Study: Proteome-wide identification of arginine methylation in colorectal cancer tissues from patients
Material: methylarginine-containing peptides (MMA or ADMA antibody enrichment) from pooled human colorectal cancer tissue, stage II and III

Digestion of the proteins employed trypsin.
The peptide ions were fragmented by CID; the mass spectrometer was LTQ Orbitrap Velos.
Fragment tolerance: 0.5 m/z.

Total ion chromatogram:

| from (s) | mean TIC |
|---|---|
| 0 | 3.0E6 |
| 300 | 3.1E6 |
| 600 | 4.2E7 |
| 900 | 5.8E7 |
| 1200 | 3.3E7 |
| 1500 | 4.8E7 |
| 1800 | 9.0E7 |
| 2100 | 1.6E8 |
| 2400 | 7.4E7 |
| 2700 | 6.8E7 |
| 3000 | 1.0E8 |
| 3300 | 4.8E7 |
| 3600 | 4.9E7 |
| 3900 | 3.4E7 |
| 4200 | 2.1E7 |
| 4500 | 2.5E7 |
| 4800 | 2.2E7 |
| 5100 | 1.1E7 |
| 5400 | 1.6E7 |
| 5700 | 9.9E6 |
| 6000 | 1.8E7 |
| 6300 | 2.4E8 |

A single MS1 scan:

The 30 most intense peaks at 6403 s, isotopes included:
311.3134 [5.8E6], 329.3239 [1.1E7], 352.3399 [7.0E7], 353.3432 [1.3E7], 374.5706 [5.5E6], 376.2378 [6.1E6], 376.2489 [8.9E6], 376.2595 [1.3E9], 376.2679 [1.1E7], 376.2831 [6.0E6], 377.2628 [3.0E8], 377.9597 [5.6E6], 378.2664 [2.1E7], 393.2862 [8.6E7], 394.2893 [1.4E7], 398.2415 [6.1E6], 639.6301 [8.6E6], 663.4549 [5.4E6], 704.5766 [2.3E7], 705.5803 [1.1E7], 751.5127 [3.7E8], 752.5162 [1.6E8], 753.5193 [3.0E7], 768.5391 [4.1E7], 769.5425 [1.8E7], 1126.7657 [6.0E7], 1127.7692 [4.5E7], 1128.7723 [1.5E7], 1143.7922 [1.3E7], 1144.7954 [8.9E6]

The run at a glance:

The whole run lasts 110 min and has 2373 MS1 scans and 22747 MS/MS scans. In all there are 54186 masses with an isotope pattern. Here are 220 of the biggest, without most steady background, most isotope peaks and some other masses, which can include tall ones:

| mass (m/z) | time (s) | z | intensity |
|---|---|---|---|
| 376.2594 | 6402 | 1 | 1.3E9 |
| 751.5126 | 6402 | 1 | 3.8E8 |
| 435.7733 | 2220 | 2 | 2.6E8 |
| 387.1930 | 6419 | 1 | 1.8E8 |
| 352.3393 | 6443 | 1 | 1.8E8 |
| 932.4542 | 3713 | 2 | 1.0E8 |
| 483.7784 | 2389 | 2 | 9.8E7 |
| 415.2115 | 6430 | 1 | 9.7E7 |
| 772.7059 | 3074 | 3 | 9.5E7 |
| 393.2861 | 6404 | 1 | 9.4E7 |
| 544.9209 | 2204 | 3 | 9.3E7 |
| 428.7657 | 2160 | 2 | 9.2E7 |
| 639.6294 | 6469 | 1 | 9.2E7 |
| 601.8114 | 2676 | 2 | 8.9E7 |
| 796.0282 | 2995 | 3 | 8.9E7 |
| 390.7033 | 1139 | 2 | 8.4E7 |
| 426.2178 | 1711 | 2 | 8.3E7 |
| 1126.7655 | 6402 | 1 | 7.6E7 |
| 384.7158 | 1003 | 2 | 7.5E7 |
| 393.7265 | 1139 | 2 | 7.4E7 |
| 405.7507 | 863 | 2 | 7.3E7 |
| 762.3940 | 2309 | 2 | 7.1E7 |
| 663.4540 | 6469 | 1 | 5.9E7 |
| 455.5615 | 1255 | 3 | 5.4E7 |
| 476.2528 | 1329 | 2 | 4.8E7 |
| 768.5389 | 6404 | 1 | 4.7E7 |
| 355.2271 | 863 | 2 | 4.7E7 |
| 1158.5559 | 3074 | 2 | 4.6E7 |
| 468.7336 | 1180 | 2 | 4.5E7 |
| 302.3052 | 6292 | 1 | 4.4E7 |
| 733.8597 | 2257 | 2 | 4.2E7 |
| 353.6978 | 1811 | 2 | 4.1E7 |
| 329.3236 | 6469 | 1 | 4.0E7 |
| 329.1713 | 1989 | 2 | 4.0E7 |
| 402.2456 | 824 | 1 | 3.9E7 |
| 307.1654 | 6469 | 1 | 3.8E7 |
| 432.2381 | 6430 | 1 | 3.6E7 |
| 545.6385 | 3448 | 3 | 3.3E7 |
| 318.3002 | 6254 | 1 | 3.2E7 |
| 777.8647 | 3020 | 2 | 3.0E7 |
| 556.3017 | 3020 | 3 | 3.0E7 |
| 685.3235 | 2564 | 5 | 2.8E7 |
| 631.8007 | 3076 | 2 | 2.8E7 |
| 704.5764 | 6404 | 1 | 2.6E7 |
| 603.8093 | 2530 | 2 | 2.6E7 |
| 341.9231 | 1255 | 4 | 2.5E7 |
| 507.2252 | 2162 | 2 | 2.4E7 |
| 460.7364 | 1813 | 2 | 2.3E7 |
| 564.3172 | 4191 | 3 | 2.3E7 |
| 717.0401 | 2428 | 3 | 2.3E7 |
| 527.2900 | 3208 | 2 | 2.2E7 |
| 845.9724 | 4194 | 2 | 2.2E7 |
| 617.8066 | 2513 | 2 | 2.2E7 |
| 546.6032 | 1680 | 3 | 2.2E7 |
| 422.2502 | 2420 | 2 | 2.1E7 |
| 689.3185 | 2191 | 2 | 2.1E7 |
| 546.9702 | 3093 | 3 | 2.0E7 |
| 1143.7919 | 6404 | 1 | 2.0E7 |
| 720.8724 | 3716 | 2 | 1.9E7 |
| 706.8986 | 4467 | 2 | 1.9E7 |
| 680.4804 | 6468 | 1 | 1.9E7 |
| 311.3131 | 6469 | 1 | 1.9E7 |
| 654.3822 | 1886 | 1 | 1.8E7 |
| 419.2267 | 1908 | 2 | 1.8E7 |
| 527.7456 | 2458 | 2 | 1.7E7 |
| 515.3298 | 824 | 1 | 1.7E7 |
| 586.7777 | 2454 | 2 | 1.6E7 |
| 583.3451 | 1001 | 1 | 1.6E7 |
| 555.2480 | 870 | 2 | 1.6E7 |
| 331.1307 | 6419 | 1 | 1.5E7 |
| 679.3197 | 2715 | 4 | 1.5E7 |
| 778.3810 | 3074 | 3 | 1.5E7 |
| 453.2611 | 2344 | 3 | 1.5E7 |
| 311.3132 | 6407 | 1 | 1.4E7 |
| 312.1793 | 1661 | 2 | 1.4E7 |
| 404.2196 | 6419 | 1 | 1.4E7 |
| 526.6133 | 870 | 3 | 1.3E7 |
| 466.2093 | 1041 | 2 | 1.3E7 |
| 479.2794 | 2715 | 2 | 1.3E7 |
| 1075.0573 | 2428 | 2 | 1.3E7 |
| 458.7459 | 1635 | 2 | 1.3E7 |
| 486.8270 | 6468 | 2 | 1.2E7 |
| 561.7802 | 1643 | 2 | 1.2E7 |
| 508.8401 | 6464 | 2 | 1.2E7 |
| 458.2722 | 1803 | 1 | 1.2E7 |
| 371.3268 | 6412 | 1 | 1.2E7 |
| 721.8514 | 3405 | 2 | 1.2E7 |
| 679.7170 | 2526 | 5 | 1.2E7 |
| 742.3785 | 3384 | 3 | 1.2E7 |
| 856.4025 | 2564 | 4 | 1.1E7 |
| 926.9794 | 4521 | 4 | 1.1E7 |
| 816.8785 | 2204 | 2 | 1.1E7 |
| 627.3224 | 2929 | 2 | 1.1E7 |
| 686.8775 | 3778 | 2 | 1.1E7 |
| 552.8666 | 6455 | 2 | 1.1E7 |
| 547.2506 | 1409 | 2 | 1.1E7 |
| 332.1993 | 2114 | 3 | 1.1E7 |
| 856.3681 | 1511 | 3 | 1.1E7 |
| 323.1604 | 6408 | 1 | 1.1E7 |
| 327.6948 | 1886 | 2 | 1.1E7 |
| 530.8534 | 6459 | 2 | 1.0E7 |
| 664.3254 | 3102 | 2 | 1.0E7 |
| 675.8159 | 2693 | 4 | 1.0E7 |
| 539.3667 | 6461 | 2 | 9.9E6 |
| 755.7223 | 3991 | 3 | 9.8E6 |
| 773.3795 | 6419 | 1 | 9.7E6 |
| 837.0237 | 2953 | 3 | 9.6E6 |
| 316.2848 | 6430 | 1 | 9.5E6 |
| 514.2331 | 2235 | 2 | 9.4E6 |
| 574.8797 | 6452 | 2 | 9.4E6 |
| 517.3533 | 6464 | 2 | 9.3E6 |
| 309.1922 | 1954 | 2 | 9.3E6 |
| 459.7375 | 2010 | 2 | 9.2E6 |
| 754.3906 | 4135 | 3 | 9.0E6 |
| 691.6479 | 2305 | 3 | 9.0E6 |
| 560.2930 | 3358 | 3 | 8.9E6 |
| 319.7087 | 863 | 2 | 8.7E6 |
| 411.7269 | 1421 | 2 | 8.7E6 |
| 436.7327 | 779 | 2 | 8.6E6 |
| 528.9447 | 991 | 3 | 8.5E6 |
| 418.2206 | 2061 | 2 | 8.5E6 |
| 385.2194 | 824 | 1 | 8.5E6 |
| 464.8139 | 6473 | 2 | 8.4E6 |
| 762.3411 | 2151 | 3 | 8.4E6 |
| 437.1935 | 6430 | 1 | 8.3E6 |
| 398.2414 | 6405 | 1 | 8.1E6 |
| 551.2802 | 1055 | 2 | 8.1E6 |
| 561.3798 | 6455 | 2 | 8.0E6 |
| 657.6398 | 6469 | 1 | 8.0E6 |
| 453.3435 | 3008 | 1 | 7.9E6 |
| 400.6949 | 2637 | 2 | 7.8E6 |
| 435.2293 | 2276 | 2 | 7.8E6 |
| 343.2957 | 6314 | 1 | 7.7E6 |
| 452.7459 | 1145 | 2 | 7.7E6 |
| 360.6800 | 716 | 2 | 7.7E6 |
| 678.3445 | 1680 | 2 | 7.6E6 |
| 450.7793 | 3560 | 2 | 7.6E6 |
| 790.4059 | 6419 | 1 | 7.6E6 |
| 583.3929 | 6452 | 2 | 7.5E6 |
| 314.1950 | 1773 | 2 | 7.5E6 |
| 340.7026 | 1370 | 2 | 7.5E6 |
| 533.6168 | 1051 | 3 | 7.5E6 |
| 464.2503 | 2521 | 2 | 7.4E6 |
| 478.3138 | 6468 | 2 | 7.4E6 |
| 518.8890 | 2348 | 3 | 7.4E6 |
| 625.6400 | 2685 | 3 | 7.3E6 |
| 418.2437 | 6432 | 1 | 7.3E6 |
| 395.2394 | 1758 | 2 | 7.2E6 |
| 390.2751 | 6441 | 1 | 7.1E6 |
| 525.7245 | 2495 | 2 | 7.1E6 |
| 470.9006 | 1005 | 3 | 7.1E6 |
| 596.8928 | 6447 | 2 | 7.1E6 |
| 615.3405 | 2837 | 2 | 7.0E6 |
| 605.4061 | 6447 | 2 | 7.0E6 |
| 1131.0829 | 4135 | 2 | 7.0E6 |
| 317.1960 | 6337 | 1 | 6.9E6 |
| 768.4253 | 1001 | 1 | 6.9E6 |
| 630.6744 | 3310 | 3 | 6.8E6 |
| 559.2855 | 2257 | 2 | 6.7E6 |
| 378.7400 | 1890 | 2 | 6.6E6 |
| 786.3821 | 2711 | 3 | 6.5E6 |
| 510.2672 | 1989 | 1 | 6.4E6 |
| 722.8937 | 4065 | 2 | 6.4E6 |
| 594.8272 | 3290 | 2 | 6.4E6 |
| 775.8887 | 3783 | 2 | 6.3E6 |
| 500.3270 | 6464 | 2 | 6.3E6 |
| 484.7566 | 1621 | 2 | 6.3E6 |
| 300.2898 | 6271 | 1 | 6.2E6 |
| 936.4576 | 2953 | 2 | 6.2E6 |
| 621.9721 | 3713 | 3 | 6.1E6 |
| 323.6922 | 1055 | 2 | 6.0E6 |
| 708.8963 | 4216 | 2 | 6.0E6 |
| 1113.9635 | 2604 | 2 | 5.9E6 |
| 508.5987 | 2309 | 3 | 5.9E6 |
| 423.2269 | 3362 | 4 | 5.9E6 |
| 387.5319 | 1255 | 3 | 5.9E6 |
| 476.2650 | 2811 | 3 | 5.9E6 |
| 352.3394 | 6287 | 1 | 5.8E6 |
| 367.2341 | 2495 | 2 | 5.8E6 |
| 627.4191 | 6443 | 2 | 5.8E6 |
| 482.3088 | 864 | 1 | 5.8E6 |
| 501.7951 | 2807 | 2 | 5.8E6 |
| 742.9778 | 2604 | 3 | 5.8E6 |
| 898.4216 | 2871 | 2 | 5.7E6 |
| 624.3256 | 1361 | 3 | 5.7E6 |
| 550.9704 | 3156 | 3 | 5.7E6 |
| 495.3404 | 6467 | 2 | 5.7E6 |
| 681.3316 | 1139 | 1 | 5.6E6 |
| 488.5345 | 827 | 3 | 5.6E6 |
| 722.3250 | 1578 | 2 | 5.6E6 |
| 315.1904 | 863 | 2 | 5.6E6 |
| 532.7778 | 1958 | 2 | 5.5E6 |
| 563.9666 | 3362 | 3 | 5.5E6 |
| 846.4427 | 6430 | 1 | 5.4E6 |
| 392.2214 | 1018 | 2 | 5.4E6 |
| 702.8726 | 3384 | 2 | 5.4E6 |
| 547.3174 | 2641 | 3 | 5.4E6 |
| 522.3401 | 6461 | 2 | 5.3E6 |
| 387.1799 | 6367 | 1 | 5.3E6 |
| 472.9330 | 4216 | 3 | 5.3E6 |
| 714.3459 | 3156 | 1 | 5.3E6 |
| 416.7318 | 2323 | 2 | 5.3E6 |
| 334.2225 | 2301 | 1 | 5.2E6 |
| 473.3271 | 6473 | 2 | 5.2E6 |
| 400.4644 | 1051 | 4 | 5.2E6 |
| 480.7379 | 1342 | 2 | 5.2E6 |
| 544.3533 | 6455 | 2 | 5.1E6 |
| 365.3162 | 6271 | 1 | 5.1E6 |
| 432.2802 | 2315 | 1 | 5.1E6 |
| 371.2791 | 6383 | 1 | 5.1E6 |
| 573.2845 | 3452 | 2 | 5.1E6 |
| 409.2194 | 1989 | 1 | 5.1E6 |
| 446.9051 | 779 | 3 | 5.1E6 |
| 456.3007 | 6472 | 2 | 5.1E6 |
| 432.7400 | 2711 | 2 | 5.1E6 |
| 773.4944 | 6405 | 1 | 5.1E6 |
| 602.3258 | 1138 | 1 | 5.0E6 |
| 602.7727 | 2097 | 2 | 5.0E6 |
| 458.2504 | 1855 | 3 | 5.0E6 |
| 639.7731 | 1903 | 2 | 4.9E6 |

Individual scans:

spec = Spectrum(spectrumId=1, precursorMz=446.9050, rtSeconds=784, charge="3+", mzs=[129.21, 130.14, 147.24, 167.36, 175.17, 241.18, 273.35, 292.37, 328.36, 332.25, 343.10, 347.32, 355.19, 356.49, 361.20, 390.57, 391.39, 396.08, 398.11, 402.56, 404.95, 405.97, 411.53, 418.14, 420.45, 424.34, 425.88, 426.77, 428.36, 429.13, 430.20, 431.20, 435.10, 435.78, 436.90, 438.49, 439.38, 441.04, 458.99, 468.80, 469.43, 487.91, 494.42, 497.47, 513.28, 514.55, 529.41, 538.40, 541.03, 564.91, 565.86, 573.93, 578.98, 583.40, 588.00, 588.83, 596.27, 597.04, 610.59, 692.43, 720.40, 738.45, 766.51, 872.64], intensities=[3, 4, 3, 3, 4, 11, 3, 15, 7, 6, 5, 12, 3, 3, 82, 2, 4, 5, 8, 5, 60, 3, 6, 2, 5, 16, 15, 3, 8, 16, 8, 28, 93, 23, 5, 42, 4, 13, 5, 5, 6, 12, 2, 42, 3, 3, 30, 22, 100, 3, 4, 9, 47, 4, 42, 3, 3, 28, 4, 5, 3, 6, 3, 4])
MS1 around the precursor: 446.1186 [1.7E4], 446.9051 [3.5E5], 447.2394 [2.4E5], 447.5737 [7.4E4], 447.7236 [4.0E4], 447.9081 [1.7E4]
Annotation: y1 +K (147.24); y3 +TV (347.32); y5 +HV (583.40); y5^2 (292.37); y8^2 +PGA (404.95); y9^2 +K (468.80); y10^2 +G (497.47); y11^2 +S (541.03); y11^3 (361.20); b12^2 (597.04); y4-H2O (428.36); y4-NH3 (429.13); b2-H2O (241.18); b5-H2O (513.28); b9-H2O^2 (438.49); b10-H2O^2 (487.91); b11-H2O^2 (538.40); b12-H2O^2 (588.00); precursor-H2O^3 (441.04)
Best candidate: EESGKPGAHVTVK (99%)
From: Heterogeneous nuclear ribonucleoproteins A2/B1 (HNRNPA2B1, P22626)

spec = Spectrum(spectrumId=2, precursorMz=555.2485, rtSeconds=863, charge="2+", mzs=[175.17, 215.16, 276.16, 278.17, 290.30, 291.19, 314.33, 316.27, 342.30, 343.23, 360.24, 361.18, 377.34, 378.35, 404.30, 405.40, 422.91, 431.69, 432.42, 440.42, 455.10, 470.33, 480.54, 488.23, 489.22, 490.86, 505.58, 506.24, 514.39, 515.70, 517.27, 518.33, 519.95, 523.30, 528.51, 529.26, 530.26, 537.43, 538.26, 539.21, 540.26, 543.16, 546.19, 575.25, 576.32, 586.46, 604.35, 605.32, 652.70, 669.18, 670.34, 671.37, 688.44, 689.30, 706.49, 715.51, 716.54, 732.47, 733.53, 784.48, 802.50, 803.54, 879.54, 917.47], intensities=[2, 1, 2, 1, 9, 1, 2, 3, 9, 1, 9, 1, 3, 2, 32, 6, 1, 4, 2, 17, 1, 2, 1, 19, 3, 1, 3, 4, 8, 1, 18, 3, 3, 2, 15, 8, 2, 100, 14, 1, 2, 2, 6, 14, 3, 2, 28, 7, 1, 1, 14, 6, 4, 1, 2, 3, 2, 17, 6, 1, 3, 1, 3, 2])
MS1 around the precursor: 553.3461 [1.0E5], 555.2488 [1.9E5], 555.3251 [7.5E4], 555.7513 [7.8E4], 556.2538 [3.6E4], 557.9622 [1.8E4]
Annotation: y1 +R (175.17); y2 +D (290.30); y3 +N (404.30); y4 +L (517.27); y5 +S (604.35); y6 +Q (732.47); y7 +M[+15.9949] (879.54); y7^2 (440.42); b4 (506.24); y5-H2O (586.46); b3-H2O (360.24); b4-H2O (488.23); b5-H2O (575.25); b6-H2O (688.44); b7-H2O (802.50); b3-H2O+i (361.18); y3+i (405.40); y4+i (518.33); y5+i (605.32); y6+i (733.53); b7-H2O+i (803.54)
Best candidate: ETM[+15.9949]QSLNDR (99%)
From: Keratin, type I cytoskeletal 18 (KRT18, P05783) (or a close relative)

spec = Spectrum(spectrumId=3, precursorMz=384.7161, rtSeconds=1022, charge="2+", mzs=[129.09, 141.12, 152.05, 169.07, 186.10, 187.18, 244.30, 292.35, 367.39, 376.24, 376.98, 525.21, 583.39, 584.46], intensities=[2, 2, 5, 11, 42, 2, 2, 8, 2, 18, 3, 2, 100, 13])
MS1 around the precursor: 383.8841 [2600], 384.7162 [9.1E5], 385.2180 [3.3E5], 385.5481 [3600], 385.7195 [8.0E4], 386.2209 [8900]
Annotation: y2 +PK (244.30); y5 +PLE (583.39); y5^2 (292.35); b2 +GQ (186.10); b5 +PLE (525.21); y1-H2O (129.09); b2-NH3 (169.07); y5+i (584.46)
Best candidate: GQPLEPK (90%)

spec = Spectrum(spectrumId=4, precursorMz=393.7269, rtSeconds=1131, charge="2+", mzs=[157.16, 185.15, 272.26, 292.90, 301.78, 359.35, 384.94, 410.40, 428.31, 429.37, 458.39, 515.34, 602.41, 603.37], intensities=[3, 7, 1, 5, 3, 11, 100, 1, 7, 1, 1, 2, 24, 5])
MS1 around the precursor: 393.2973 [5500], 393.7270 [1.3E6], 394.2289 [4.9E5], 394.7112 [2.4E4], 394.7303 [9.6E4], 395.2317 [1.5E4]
Annotation: y3 +PSR (359.35); y6 +SGV (602.41); y6^2 (301.78); b2 +LA (185.15); b3 +S (272.26); b5 +GV (428.31); y6-H2O^2 (292.90); b5-H2O (410.40); precursor-H2O^2 (384.94); b5+i (429.37); y6+i (603.37)
Best candidate: LASGVPSR (99%)

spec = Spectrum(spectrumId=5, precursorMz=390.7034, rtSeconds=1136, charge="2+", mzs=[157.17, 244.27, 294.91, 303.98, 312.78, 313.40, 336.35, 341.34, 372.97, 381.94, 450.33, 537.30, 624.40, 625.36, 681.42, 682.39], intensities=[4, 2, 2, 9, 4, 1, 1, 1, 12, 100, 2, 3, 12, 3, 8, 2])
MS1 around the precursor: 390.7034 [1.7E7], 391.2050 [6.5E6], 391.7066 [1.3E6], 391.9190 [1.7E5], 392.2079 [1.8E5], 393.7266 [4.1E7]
Annotation: y2 +FR[+14.0157] (336.35); y3 +N (450.33); y4 +S (537.30); y5 +S (624.40); y5^2 (312.78); y6 +G (681.42); b2 +VG (157.17); b3 +S (244.27); y5-H2O^2 (303.98); precursor-H2O^2 (381.94); y5+i (625.36); y6+i (682.39)
Best candidate: VGSSNFR[+14.0157] (99%)
From: Keratin, type II cytoskeletal 8 (KRT8, P05787) (or a close relative)

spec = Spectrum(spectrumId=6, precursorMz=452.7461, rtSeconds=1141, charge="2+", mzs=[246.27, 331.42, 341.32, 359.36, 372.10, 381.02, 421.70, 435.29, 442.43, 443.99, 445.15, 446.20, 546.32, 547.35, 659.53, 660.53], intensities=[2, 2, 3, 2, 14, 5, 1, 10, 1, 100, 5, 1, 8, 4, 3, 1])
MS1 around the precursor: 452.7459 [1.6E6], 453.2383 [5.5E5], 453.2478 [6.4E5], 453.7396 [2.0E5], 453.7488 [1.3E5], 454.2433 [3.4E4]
Annotation: y3 +GVR (331.42); y5 +TN (546.32); y6 +L (659.53); y7^2 +T (381.02); b3 +SGT (246.27); b4 +L (359.36); y7-H2O^2 (372.10); b4-H2O (341.32); b5-H2O (442.43); precursor-H2O^2 (443.99); y6+i (660.53)
Best candidate: SGTLTNGVR (99%)

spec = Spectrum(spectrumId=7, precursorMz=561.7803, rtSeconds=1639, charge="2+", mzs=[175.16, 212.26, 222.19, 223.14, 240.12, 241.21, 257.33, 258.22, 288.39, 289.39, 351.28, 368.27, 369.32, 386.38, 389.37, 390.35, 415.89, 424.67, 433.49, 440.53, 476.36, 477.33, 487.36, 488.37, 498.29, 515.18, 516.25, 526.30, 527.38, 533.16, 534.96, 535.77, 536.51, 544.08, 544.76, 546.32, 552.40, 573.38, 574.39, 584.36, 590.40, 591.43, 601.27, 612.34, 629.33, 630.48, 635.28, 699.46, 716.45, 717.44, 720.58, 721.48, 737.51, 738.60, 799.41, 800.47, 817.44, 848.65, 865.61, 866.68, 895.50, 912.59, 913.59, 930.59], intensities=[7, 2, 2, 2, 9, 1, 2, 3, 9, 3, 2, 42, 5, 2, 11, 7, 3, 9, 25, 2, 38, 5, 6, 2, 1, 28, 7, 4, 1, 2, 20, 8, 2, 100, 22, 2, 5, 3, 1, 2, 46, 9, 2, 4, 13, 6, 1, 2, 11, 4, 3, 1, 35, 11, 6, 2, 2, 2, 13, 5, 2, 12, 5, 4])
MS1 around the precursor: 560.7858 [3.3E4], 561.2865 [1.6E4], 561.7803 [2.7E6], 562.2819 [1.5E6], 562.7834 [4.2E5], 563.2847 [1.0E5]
Annotation: y1 +R (175.16); y2 +I (288.39); y3 +T (389.37); y4 +S (476.36); y5 +N (590.40); y6 +F (737.51); y7 +Q (865.61); y7^2 (433.49); b2 +EQ (258.22); y5-NH3 (573.38); b2-H2O (240.12); b3-H2O (368.27); b5-H2O (629.33); b6-H2O (716.45); b7-H2O (817.44); b8-H2O (930.59); y4+i (477.33); y5-NH3+i (574.39); y5+i (591.43); y6+i (738.60); y7+i (866.68)
Best candidate: EQQFNSTIR (99%)

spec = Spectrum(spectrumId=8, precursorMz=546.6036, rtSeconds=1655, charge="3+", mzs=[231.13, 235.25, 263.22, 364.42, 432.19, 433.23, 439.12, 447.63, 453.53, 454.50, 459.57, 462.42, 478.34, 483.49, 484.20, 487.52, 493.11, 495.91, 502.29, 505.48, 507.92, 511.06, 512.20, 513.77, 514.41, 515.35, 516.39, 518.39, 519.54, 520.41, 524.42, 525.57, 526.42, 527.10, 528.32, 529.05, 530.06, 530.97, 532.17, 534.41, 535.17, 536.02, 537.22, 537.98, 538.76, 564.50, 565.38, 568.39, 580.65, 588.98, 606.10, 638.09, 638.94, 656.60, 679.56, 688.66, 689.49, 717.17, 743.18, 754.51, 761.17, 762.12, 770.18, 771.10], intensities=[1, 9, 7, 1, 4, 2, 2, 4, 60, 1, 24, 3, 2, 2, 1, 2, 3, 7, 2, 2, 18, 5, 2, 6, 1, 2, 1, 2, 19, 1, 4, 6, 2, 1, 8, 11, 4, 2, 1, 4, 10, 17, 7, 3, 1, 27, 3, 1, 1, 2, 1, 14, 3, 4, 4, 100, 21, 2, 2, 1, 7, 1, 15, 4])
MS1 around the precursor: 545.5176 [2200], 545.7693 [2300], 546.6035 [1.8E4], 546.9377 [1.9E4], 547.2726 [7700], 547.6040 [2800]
Annotation: y4 (462.42); y9^2 (536.02); y10^2 +G (564.50); y11^2 +M[+15.9949] (638.09); y13^2 +YT (770.18); b2 +VY (263.22); b9^2 (524.42); b10^2 +E (588.98); y12-H2O^3 (453.53); a2 (235.25); y12^3 or b8^2 (459.57); y12^2 or b12^2 (688.66)
Best candidate: VYTM[+15.9949]GPPREELSSR (99%)

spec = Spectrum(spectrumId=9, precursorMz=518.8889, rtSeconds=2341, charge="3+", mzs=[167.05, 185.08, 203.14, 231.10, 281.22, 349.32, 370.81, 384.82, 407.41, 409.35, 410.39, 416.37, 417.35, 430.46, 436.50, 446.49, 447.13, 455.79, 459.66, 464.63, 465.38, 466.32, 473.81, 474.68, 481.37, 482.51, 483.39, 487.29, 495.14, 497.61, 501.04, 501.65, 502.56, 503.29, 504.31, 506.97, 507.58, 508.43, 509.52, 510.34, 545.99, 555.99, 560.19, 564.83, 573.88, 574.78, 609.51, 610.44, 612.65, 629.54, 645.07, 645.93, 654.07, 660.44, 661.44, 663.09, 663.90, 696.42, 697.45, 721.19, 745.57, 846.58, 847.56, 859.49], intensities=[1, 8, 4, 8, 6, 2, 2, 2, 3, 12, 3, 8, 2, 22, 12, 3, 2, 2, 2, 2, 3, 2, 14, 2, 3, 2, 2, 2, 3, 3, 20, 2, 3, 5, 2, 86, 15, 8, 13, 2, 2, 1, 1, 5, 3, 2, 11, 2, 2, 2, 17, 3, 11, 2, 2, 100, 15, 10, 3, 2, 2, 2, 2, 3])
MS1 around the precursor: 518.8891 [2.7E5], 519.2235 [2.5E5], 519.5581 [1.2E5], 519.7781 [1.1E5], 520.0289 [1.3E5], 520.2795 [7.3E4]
Annotation: y3 +FDK (409.35); y5 +TV (609.51); y11^2 (663.09); b2 +DD (231.10); b4 +PH (465.38); b8^2 (473.81); b10^2 +TV (573.88); y11-H2O^2 (654.07); y11-H2O^3 (436.50); a2 (203.14); b7^2 or y7^2 (430.46); y6 or b6 (696.42); y3+i (410.39); y5+i (610.44)
Best candidate: DDPHAC[+57.0215]YSTVFDK (99%)
From: Albumin (ALB, P02769, Bos taurus), a common contaminant

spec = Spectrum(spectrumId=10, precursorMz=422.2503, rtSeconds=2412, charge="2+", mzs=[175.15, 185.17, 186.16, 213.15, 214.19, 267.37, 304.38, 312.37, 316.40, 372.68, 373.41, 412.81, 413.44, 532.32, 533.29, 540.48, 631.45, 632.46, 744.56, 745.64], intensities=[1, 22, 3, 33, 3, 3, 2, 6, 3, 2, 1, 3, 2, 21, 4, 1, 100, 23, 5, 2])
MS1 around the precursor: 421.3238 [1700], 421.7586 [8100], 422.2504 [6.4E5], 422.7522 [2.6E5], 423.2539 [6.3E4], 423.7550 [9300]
Annotation: y1 +R (175.15); y4 +DLE (532.32); y5 +V (631.45); y5^2 (316.40); y6 +L (744.56); b2 +VL (213.15); b3 +V (312.37); b5 +DL (540.48); a2 (185.17); y4+i (533.29); y5+i (632.46); y6+i (745.64)
Best candidate: VLVDLER (98%)
From: Glycogen phosphorylase, muscle form (PYGM, P00489, Oryctolagus cuniculus), a common contaminant

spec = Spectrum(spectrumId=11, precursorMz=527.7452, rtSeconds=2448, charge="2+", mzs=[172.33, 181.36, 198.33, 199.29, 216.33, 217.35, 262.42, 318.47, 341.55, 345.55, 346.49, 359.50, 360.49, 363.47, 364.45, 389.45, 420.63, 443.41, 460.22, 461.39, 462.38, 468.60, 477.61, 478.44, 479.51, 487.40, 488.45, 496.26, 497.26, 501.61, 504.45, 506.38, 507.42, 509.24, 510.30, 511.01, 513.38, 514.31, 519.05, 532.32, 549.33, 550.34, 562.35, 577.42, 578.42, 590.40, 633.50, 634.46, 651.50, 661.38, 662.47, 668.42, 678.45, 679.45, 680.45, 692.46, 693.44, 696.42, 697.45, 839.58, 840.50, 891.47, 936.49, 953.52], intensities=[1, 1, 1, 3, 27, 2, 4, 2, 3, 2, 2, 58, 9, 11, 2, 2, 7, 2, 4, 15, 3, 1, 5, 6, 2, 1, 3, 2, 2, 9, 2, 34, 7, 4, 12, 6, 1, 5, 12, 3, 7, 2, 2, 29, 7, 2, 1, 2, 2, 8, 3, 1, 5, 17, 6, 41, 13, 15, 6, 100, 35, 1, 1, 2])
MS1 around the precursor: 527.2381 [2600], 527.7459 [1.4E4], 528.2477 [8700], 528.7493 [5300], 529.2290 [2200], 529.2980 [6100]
Annotation: y2 +DK (262.42); y3 +P (359.50); y4 +F (506.38); y5 +A (577.42); y6 +D (692.46); y7 +F (839.58); b2 +TN (216.33); b3 +F (363.47); b4 +D (478.44); b5 +A (549.33); b6 +F (696.42); y4-H2O (488.45); b2-NH3 (199.29); b4-NH3 (461.39); b5-NH3 (532.32); b6-H2O (678.45); b6-NH3 (679.45); precursor-H2O^2 (519.05); y3+i (360.49); b3+i (364.45); b4-NH3+i (462.38); b4+i (479.51); y4+i (507.42); b5+i (550.34); y5+i (578.42); b6-NH3+i (680.45); y6+i (693.44); b6+i (697.45); y7+i (840.50)
Best candidate: TNFDAFPDK (99%)
From: Glycogen phosphorylase, muscle form (PYGM, P11217)

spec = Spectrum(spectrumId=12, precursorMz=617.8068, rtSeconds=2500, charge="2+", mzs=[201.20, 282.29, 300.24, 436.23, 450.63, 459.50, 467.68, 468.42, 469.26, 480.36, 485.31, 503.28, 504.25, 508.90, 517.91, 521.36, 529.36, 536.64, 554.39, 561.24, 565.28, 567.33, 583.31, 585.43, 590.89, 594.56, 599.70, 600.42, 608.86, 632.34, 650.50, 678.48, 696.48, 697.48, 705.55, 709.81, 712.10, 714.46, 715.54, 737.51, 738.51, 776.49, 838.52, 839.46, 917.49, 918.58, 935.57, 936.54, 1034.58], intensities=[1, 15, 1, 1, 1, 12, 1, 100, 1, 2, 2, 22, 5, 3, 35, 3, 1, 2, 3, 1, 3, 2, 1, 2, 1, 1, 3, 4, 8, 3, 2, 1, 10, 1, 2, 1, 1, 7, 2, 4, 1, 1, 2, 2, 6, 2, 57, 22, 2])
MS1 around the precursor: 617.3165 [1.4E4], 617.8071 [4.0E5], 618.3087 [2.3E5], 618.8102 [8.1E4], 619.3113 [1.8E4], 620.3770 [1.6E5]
Annotation: y3 +W[+31.9898]QR (521.36); y4 +E (650.50); y5 +S (737.51); y6 +T (838.52); y7 +P (935.57); y7^2 (468.42); y8 +V (1034.58); y8^2 (517.91); b7 (714.46); y3-H2O (503.28); y4-H2O (632.34); y7-H2O (917.49); y7-H2O^2 (459.50); y8-H2O^2 (508.90); b3-H2O (282.29); b7-H2O (696.48); precursor-H2O^2 (608.86); b7-H2O+i (697.48); b7+i (715.54); y5+i (738.51); y7+i (936.54)
Best candidate: LSVPTSEW[+31.9898]QR (85%); alternatively none of these (15%)

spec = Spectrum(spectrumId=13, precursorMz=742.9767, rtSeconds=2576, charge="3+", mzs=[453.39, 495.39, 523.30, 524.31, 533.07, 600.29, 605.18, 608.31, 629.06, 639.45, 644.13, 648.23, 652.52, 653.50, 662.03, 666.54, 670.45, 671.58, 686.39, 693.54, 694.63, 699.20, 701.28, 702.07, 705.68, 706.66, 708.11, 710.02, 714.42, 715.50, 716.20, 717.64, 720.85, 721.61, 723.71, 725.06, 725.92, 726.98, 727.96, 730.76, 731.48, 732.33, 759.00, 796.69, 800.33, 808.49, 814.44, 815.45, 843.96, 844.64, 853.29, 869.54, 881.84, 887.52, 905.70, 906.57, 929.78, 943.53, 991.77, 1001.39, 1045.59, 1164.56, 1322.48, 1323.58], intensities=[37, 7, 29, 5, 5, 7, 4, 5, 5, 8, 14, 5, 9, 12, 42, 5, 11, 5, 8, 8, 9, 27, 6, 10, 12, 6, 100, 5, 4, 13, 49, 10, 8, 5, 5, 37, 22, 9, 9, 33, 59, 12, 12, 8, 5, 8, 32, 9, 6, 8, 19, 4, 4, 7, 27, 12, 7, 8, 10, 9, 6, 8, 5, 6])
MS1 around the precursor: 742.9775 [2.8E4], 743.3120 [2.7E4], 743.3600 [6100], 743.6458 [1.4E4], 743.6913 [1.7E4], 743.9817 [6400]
Annotation: y7 (693.54); y8 +D (808.49); y9 +P (905.70); y9^2 (453.39); y15^2 (714.42); b7 (800.33); b10 +SGG (1001.39); b11 +Y (1164.56); b13 +GT (1322.48); b13^2 (662.03); b20^2 (991.77); y11-H2O (1045.59); b8-H2O (869.54); b15-H2O^2 (759.00); y5 or b5 (523.30); y17^2 or b17^2 (853.29); y9+i (906.57)
Best candidate: M[+15.9949]GM[+15.9949]GNNYSGGYGTPDGLGGYGR[+14.0157] (90%)
From: Heterogeneous nuclear ribonucleoprotein H3 (HNRNPH3, P31942)

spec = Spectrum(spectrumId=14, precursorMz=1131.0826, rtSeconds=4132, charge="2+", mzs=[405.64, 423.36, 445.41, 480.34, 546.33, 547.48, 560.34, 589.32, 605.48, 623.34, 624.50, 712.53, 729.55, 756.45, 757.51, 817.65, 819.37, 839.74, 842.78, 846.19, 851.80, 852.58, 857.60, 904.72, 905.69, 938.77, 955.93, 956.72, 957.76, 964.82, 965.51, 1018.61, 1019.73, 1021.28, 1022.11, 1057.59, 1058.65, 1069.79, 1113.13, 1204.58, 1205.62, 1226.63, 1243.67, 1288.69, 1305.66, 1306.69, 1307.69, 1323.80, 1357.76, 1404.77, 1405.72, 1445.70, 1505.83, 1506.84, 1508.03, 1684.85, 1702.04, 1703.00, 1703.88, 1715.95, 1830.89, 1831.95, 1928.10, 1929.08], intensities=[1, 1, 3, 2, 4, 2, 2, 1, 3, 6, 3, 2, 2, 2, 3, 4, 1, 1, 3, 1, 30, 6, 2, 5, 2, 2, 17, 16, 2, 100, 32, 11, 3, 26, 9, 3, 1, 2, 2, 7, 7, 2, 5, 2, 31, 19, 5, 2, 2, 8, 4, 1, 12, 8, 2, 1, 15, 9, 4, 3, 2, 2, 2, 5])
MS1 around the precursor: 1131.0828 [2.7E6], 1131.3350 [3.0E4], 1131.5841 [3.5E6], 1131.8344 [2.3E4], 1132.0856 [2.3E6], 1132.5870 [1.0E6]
Annotation: y4 (445.41); y5 +T (546.33); y8 +GTL (817.65); y9 +S (904.72); y10 +N (1018.61); y11 +W (1204.58); y12 +T (1305.66); y13 +V (1404.77); y14 +T (1505.83); y16 +PV (1702.04); y16^2 (851.80); y18^2 +PE (964.82); y19^2 +L (1021.28); b10 (1057.59); b11 +W (1243.67); b12 +N (1357.76); b16 (1715.95); y12-NH3 (1288.69); b9-H2O (938.77); y5+i (547.48); y9+i (905.69); y10+i (1019.73); b10+i (1058.65); y12+i (1306.69); y13+i (1405.72); y14+i (1506.84); y16+i (1703.00)
Best candidate: GYLPEPVTVTWNSGTLTNGVR (99%)

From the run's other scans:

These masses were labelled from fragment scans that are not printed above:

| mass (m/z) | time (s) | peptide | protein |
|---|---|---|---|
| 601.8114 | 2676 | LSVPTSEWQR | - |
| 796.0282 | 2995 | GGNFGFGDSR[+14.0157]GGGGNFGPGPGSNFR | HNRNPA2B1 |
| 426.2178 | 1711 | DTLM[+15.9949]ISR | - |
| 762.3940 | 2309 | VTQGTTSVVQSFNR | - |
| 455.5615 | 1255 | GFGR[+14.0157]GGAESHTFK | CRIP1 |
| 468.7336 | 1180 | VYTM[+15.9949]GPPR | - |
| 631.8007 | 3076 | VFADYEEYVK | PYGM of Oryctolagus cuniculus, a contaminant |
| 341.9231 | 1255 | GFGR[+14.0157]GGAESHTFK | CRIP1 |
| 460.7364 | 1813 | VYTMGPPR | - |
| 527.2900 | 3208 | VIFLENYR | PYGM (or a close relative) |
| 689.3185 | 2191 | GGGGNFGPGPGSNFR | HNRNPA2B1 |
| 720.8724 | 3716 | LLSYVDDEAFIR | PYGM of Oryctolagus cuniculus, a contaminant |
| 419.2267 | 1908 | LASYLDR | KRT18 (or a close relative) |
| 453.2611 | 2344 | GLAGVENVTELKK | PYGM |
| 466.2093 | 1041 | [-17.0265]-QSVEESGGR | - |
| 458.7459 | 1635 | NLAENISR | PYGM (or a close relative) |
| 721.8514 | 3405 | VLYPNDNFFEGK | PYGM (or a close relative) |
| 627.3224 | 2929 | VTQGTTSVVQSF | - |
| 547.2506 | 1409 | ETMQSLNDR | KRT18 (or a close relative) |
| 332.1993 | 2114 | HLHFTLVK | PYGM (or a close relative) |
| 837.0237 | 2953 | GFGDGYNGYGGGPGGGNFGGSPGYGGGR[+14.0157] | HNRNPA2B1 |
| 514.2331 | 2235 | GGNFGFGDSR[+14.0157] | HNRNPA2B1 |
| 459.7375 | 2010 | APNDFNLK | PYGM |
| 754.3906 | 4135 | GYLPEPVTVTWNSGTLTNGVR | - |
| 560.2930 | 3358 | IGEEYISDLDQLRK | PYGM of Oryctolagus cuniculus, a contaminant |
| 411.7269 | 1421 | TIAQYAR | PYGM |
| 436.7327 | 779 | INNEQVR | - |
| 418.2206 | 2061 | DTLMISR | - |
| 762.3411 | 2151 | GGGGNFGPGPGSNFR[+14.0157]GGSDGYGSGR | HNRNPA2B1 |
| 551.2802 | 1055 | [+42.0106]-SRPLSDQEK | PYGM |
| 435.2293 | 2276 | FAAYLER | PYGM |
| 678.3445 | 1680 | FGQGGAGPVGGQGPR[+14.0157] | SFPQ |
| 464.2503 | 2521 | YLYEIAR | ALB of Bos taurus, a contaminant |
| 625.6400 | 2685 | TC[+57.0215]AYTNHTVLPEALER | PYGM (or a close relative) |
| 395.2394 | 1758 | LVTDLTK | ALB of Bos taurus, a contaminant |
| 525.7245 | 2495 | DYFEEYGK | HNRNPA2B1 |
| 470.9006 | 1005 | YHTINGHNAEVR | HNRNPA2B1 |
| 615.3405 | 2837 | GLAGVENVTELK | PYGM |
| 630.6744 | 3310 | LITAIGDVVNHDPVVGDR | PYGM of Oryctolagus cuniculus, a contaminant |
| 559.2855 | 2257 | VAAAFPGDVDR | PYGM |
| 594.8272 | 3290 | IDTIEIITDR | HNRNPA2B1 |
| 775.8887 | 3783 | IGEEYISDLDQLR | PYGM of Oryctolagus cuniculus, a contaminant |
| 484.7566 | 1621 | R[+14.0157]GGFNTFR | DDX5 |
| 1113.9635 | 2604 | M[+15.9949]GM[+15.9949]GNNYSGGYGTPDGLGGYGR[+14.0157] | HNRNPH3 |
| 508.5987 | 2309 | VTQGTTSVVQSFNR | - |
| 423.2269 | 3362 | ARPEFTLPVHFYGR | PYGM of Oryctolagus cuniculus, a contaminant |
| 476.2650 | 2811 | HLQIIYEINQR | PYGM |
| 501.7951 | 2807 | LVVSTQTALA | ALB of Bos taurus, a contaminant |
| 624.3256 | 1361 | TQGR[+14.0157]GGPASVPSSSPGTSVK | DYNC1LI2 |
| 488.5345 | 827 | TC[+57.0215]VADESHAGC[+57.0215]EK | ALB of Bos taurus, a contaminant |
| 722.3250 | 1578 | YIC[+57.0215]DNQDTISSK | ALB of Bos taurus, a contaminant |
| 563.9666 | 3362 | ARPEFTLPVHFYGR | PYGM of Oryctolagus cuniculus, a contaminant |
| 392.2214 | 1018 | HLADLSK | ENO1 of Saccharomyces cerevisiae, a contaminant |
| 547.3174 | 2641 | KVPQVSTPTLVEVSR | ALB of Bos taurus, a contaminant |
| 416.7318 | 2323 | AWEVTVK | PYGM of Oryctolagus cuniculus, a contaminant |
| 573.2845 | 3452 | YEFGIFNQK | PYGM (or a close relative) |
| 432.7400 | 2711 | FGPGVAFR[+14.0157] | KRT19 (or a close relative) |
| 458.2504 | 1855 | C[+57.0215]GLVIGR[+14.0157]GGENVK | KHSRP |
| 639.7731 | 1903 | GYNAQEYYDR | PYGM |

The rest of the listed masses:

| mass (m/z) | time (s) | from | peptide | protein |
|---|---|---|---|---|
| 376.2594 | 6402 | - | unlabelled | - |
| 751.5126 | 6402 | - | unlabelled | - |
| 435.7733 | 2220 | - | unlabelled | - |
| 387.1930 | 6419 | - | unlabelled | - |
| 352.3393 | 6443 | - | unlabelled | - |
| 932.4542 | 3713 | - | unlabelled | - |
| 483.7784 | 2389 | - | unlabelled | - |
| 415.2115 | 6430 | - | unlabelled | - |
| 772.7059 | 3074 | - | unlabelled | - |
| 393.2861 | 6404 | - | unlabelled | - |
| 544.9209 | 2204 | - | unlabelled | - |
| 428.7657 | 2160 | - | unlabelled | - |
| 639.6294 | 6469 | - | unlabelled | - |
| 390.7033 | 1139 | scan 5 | VGSSNFR[+14.0157] | KRT8 (or a close relative) |
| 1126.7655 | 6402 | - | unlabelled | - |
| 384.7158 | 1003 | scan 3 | GQPLEPK | - |
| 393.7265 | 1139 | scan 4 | LASGVPSR | - |
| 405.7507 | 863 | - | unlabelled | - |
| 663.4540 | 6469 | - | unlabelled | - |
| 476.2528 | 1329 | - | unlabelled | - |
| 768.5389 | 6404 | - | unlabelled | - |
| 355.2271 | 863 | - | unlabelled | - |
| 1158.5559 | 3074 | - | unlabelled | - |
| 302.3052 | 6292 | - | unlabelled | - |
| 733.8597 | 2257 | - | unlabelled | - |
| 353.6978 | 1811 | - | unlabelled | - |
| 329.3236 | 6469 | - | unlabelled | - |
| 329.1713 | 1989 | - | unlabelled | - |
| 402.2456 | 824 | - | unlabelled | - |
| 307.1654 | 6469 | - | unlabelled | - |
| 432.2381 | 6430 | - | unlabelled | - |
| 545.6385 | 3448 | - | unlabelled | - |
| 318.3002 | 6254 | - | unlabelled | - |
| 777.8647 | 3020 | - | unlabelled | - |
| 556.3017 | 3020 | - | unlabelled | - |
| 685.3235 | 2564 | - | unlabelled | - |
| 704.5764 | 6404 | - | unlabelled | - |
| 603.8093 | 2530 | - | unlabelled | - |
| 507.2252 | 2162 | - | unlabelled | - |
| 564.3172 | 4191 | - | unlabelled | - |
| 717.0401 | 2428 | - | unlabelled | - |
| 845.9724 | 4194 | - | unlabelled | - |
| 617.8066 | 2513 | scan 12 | LSVPTSEW[+31.9898]QR | - |
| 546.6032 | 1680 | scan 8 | VYTM[+15.9949]GPPREELSSR | - |
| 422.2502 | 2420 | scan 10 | VLVDLER | PYGM of Oryctolagus cuniculus, a contaminant |
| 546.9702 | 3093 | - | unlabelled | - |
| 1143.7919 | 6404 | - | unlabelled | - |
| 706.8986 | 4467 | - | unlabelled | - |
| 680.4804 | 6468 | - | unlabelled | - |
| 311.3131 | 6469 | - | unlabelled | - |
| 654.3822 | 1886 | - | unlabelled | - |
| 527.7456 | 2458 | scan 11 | TNFDAFPDK | PYGM |
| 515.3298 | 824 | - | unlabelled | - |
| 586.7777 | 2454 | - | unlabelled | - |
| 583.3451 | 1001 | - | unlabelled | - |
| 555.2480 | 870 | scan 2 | ETM[+15.9949]QSLNDR | KRT18 (or a close relative) |
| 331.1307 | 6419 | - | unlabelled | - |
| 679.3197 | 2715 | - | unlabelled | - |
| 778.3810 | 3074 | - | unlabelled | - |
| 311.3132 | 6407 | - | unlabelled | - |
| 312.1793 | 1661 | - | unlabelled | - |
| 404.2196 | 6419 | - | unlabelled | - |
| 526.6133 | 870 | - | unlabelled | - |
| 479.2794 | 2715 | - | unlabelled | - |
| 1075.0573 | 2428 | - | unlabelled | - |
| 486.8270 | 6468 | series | probably a PEG-type polymer or detergent, in a series with steps of C2H4O | - |
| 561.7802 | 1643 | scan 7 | EQQFNSTIR | - |
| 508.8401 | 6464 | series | probably a PEG-type polymer or detergent, in a series with steps of C2H4O | - |
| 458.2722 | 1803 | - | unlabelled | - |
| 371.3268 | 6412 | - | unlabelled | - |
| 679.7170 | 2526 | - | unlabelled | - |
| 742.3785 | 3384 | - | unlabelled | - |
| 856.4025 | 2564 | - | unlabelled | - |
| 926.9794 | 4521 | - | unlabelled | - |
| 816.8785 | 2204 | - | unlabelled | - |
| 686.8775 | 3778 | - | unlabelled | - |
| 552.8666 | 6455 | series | probably a PEG-type polymer or detergent, in a series with steps of C2H4O | - |
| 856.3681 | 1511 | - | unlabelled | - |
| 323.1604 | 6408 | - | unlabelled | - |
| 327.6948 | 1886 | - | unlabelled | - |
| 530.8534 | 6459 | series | probably a PEG-type polymer or detergent, in a series with steps of C2H4O | - |
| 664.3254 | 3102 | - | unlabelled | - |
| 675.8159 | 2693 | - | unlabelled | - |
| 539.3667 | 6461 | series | probably a PEG-type polymer or detergent, in a series with steps of C2H4O | - |
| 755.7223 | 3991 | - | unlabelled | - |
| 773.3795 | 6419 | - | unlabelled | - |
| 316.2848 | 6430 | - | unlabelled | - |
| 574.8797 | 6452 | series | probably a PEG-type polymer or detergent, in a series with steps of C2H4O | - |
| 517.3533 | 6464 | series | probably a PEG-type polymer or detergent, in a series with steps of C2H4O | - |
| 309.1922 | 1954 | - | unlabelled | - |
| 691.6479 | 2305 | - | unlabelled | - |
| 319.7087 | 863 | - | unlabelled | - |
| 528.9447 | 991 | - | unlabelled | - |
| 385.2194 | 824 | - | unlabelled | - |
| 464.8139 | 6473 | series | probably a PEG-type polymer or detergent, in a series with steps of C2H4O | - |
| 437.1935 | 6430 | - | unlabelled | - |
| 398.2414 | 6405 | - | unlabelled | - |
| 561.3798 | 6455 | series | probably a PEG-type polymer or detergent, in a series with steps of C2H4O | - |
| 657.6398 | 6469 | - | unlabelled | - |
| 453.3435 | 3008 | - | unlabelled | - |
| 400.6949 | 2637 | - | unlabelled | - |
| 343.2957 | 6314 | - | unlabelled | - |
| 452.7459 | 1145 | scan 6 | SGTLTNGVR | - |
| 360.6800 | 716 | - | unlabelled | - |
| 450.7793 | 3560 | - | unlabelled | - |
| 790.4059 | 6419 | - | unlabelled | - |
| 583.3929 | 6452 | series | probably a PEG-type polymer or detergent, in a series with steps of C2H4O | - |
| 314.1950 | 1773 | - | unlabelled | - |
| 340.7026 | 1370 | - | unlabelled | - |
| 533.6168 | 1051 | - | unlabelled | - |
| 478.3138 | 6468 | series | probably a PEG-type polymer or detergent, in a series with steps of C2H4O | - |
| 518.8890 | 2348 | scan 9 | DDPHAC[+57.0215]YSTVFDK | ALB of Bos taurus, a contaminant |
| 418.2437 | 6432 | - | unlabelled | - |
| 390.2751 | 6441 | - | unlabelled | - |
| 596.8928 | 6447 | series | probably a PEG-type polymer or detergent, in a series with steps of C2H4O | - |
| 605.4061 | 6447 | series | probably a PEG-type polymer or detergent, in a series with steps of C2H4O | - |
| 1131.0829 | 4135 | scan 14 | GYLPEPVTVTWNSGTLTNGVR | - |
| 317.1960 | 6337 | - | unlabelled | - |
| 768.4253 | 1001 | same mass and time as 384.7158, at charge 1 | GQPLEPK | - |
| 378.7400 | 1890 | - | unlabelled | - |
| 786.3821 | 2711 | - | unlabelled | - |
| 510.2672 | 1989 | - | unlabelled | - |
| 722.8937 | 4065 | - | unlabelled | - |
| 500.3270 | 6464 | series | probably a PEG-type polymer or detergent, in a series with steps of C2H4O | - |
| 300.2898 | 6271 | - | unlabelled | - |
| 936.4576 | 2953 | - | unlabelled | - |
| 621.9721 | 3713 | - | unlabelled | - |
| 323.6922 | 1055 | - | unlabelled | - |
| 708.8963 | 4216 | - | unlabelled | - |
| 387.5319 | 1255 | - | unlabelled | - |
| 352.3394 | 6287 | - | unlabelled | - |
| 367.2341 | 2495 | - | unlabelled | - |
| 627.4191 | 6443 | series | probably a PEG-type polymer or detergent, in a series with steps of C2H4O | - |
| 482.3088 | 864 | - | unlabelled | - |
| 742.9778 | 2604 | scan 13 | M[+15.9949]GM[+15.9949]GNNYSGGYGTPDGLGGYGR[+14.0157] | HNRNPH3 |
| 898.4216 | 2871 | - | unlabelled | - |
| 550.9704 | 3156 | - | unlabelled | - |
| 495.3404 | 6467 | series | probably a PEG-type polymer or detergent, in a series with steps of C2H4O | - |
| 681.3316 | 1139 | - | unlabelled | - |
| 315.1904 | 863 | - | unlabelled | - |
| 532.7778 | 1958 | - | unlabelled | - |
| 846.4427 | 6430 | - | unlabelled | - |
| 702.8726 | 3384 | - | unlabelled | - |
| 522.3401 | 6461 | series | probably a PEG-type polymer or detergent, in a series with steps of C2H4O | - |
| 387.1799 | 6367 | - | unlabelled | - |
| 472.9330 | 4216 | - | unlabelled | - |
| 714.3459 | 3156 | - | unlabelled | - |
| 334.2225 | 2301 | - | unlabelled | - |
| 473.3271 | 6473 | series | probably a PEG-type polymer or detergent, in a series with steps of C2H4O | - |
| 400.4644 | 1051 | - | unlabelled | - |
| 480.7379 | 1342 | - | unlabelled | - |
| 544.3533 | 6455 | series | probably a PEG-type polymer or detergent, in a series with steps of C2H4O | - |
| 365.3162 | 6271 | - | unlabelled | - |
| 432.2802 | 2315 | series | probably a PEG-type polymer or detergent, in a series with steps of C2H4O | - |
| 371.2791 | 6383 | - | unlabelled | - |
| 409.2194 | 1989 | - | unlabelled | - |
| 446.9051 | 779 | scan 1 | EESGKPGAHVTVK | HNRNPA2B1 |
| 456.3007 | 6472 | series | probably a PEG-type polymer or detergent, in a series with steps of C2H4O | - |
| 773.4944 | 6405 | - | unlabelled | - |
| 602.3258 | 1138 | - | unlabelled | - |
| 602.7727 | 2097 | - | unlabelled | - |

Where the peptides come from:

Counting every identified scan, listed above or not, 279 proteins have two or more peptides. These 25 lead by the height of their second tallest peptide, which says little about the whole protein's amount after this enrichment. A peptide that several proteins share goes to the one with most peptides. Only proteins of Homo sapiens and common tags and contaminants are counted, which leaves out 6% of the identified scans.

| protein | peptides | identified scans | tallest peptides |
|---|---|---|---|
| Heterogeneous nuclear ribonucleoproteins A2/B1 (HNRNPA2B1, P22626) | 39 | 115 | 8.9E7 4.1E7 2.1E7 |
| Trypsin (P00761, Sus scrofa), a common contaminant | 17 | 37 | 1.2E8 2.3E7 1.8E7 |
| Glycogen phosphorylase, muscle form (PYGM, P00489, Oryctolagus cuniculus), a common contaminant | 28 | 53 | 2.8E7 2.1E7 1.9E7 |
| Glycogen phosphorylase, muscle form (PYGM, P11217) | 67 | 122 | 2.2E7 1.7E7 1.5E7 |
| Alcohol dehydrogenase 1 (ADH1, P00330, Saccharomyces cerevisiae), a common contaminant | 33 | 43 | 2.0E7 1.6E7 1.5E7 |
| Keratin, type I cytoskeletal 18 (KRT18, P05783) | 11 | 39 | 1.8E7 1.6E7 1.1E7 |
| Albumin (ALB, P02769, Bos taurus), a common contaminant | 72 | 128 | 1.6E7 8.8E6 7.5E6 |
| Enolase 1 (ENO1, P00924, Saccharomyces cerevisiae), a common contaminant | 26 | 39 | 9.5E6 8.7E6 8.3E6 |
| Keratin, type I cytoskeletal 19 (KRT19, P08727) | 17 | 25 | 5.1E6 3.9E6 2.8E6 |
| Heterogeneous nuclear ribonucleoprotein H3 (HNRNPH3, P31942) | 17 | 66 | 5.9E6 3.4E6 3.5E5 |
| Far upstream element-binding protein 2 (KHSRP, Q92945) | 29 | 40 | 5.0E6 3.1E6 9.3E5 |
| Splicing factor, proline- and glutamine-rich (SFPQ, P23246) | 15 | 24 | 7.6E6 3.1E6 1.0E6 |
| Heat shock 70 kDa protein 1A (HSPA1A, P0DMV8) | 32 | 58 | 4.5E6 2.9E6 2.7E6 |
| Heterogeneous nuclear ribonucleoprotein A/B (HNRNPAB, Q99729) | 17 | 25 | 3.3E6 2.7E6 1.4E6 |
| Heterogeneous nuclear ribonucleoprotein A3 (HNRNPA3, P51991) | 10 | 13 | 4.9E6 2.6E6 1.0E5 |
| Cysteine-rich protein 1 (CRIP1, P50238) | 2 | 4 | 5.4E7 2.4E6 |
| Heterogeneous nuclear ribonucleoprotein A1 (HNRNPA1, P09651) | 17 | 28 | 8.4E6 1.9E6 7.0E5 |
| RNA-binding protein EWS (EWSR1, Q01844) | 14 | 31 | 1.9E6 1.7E6 1.2E6 |
| THO complex subunit 4 (ALYREF, Q86V81) | 14 | 26 | 3.1E6 1.5E6 7.5E5 |
| Heterogeneous nuclear ribonucleoprotein D0 (HNRNPD, Q14103) | 16 | 24 | 1.1E6 1.1E6 9.9E5 |
| RNA-binding motif protein, X chromosome (RBMX, P38159) | 10 | 24 | 1.0E6 1.0E6 8.1E5 |
| Albumin (ALB, P02768) | 24 | 29 | 1.6E6 9.7E5 7.3E5 |
| Hemoglobin subunit alpha (HBA1, P69905) | 6 | 8 | 2.9E6 9.2E5 3.3E5 |
| Small nuclear ribonucleoprotein-associated proteins B and B' (SNRPB, P14678) | 8 | 16 | 1.2E6 9.1E5 7.5E5 |
| TATA-binding protein-associated factor 2N (TAF15, Q92804) | 18 | 25 | 2.4E6 8.4E5 5.4E5 |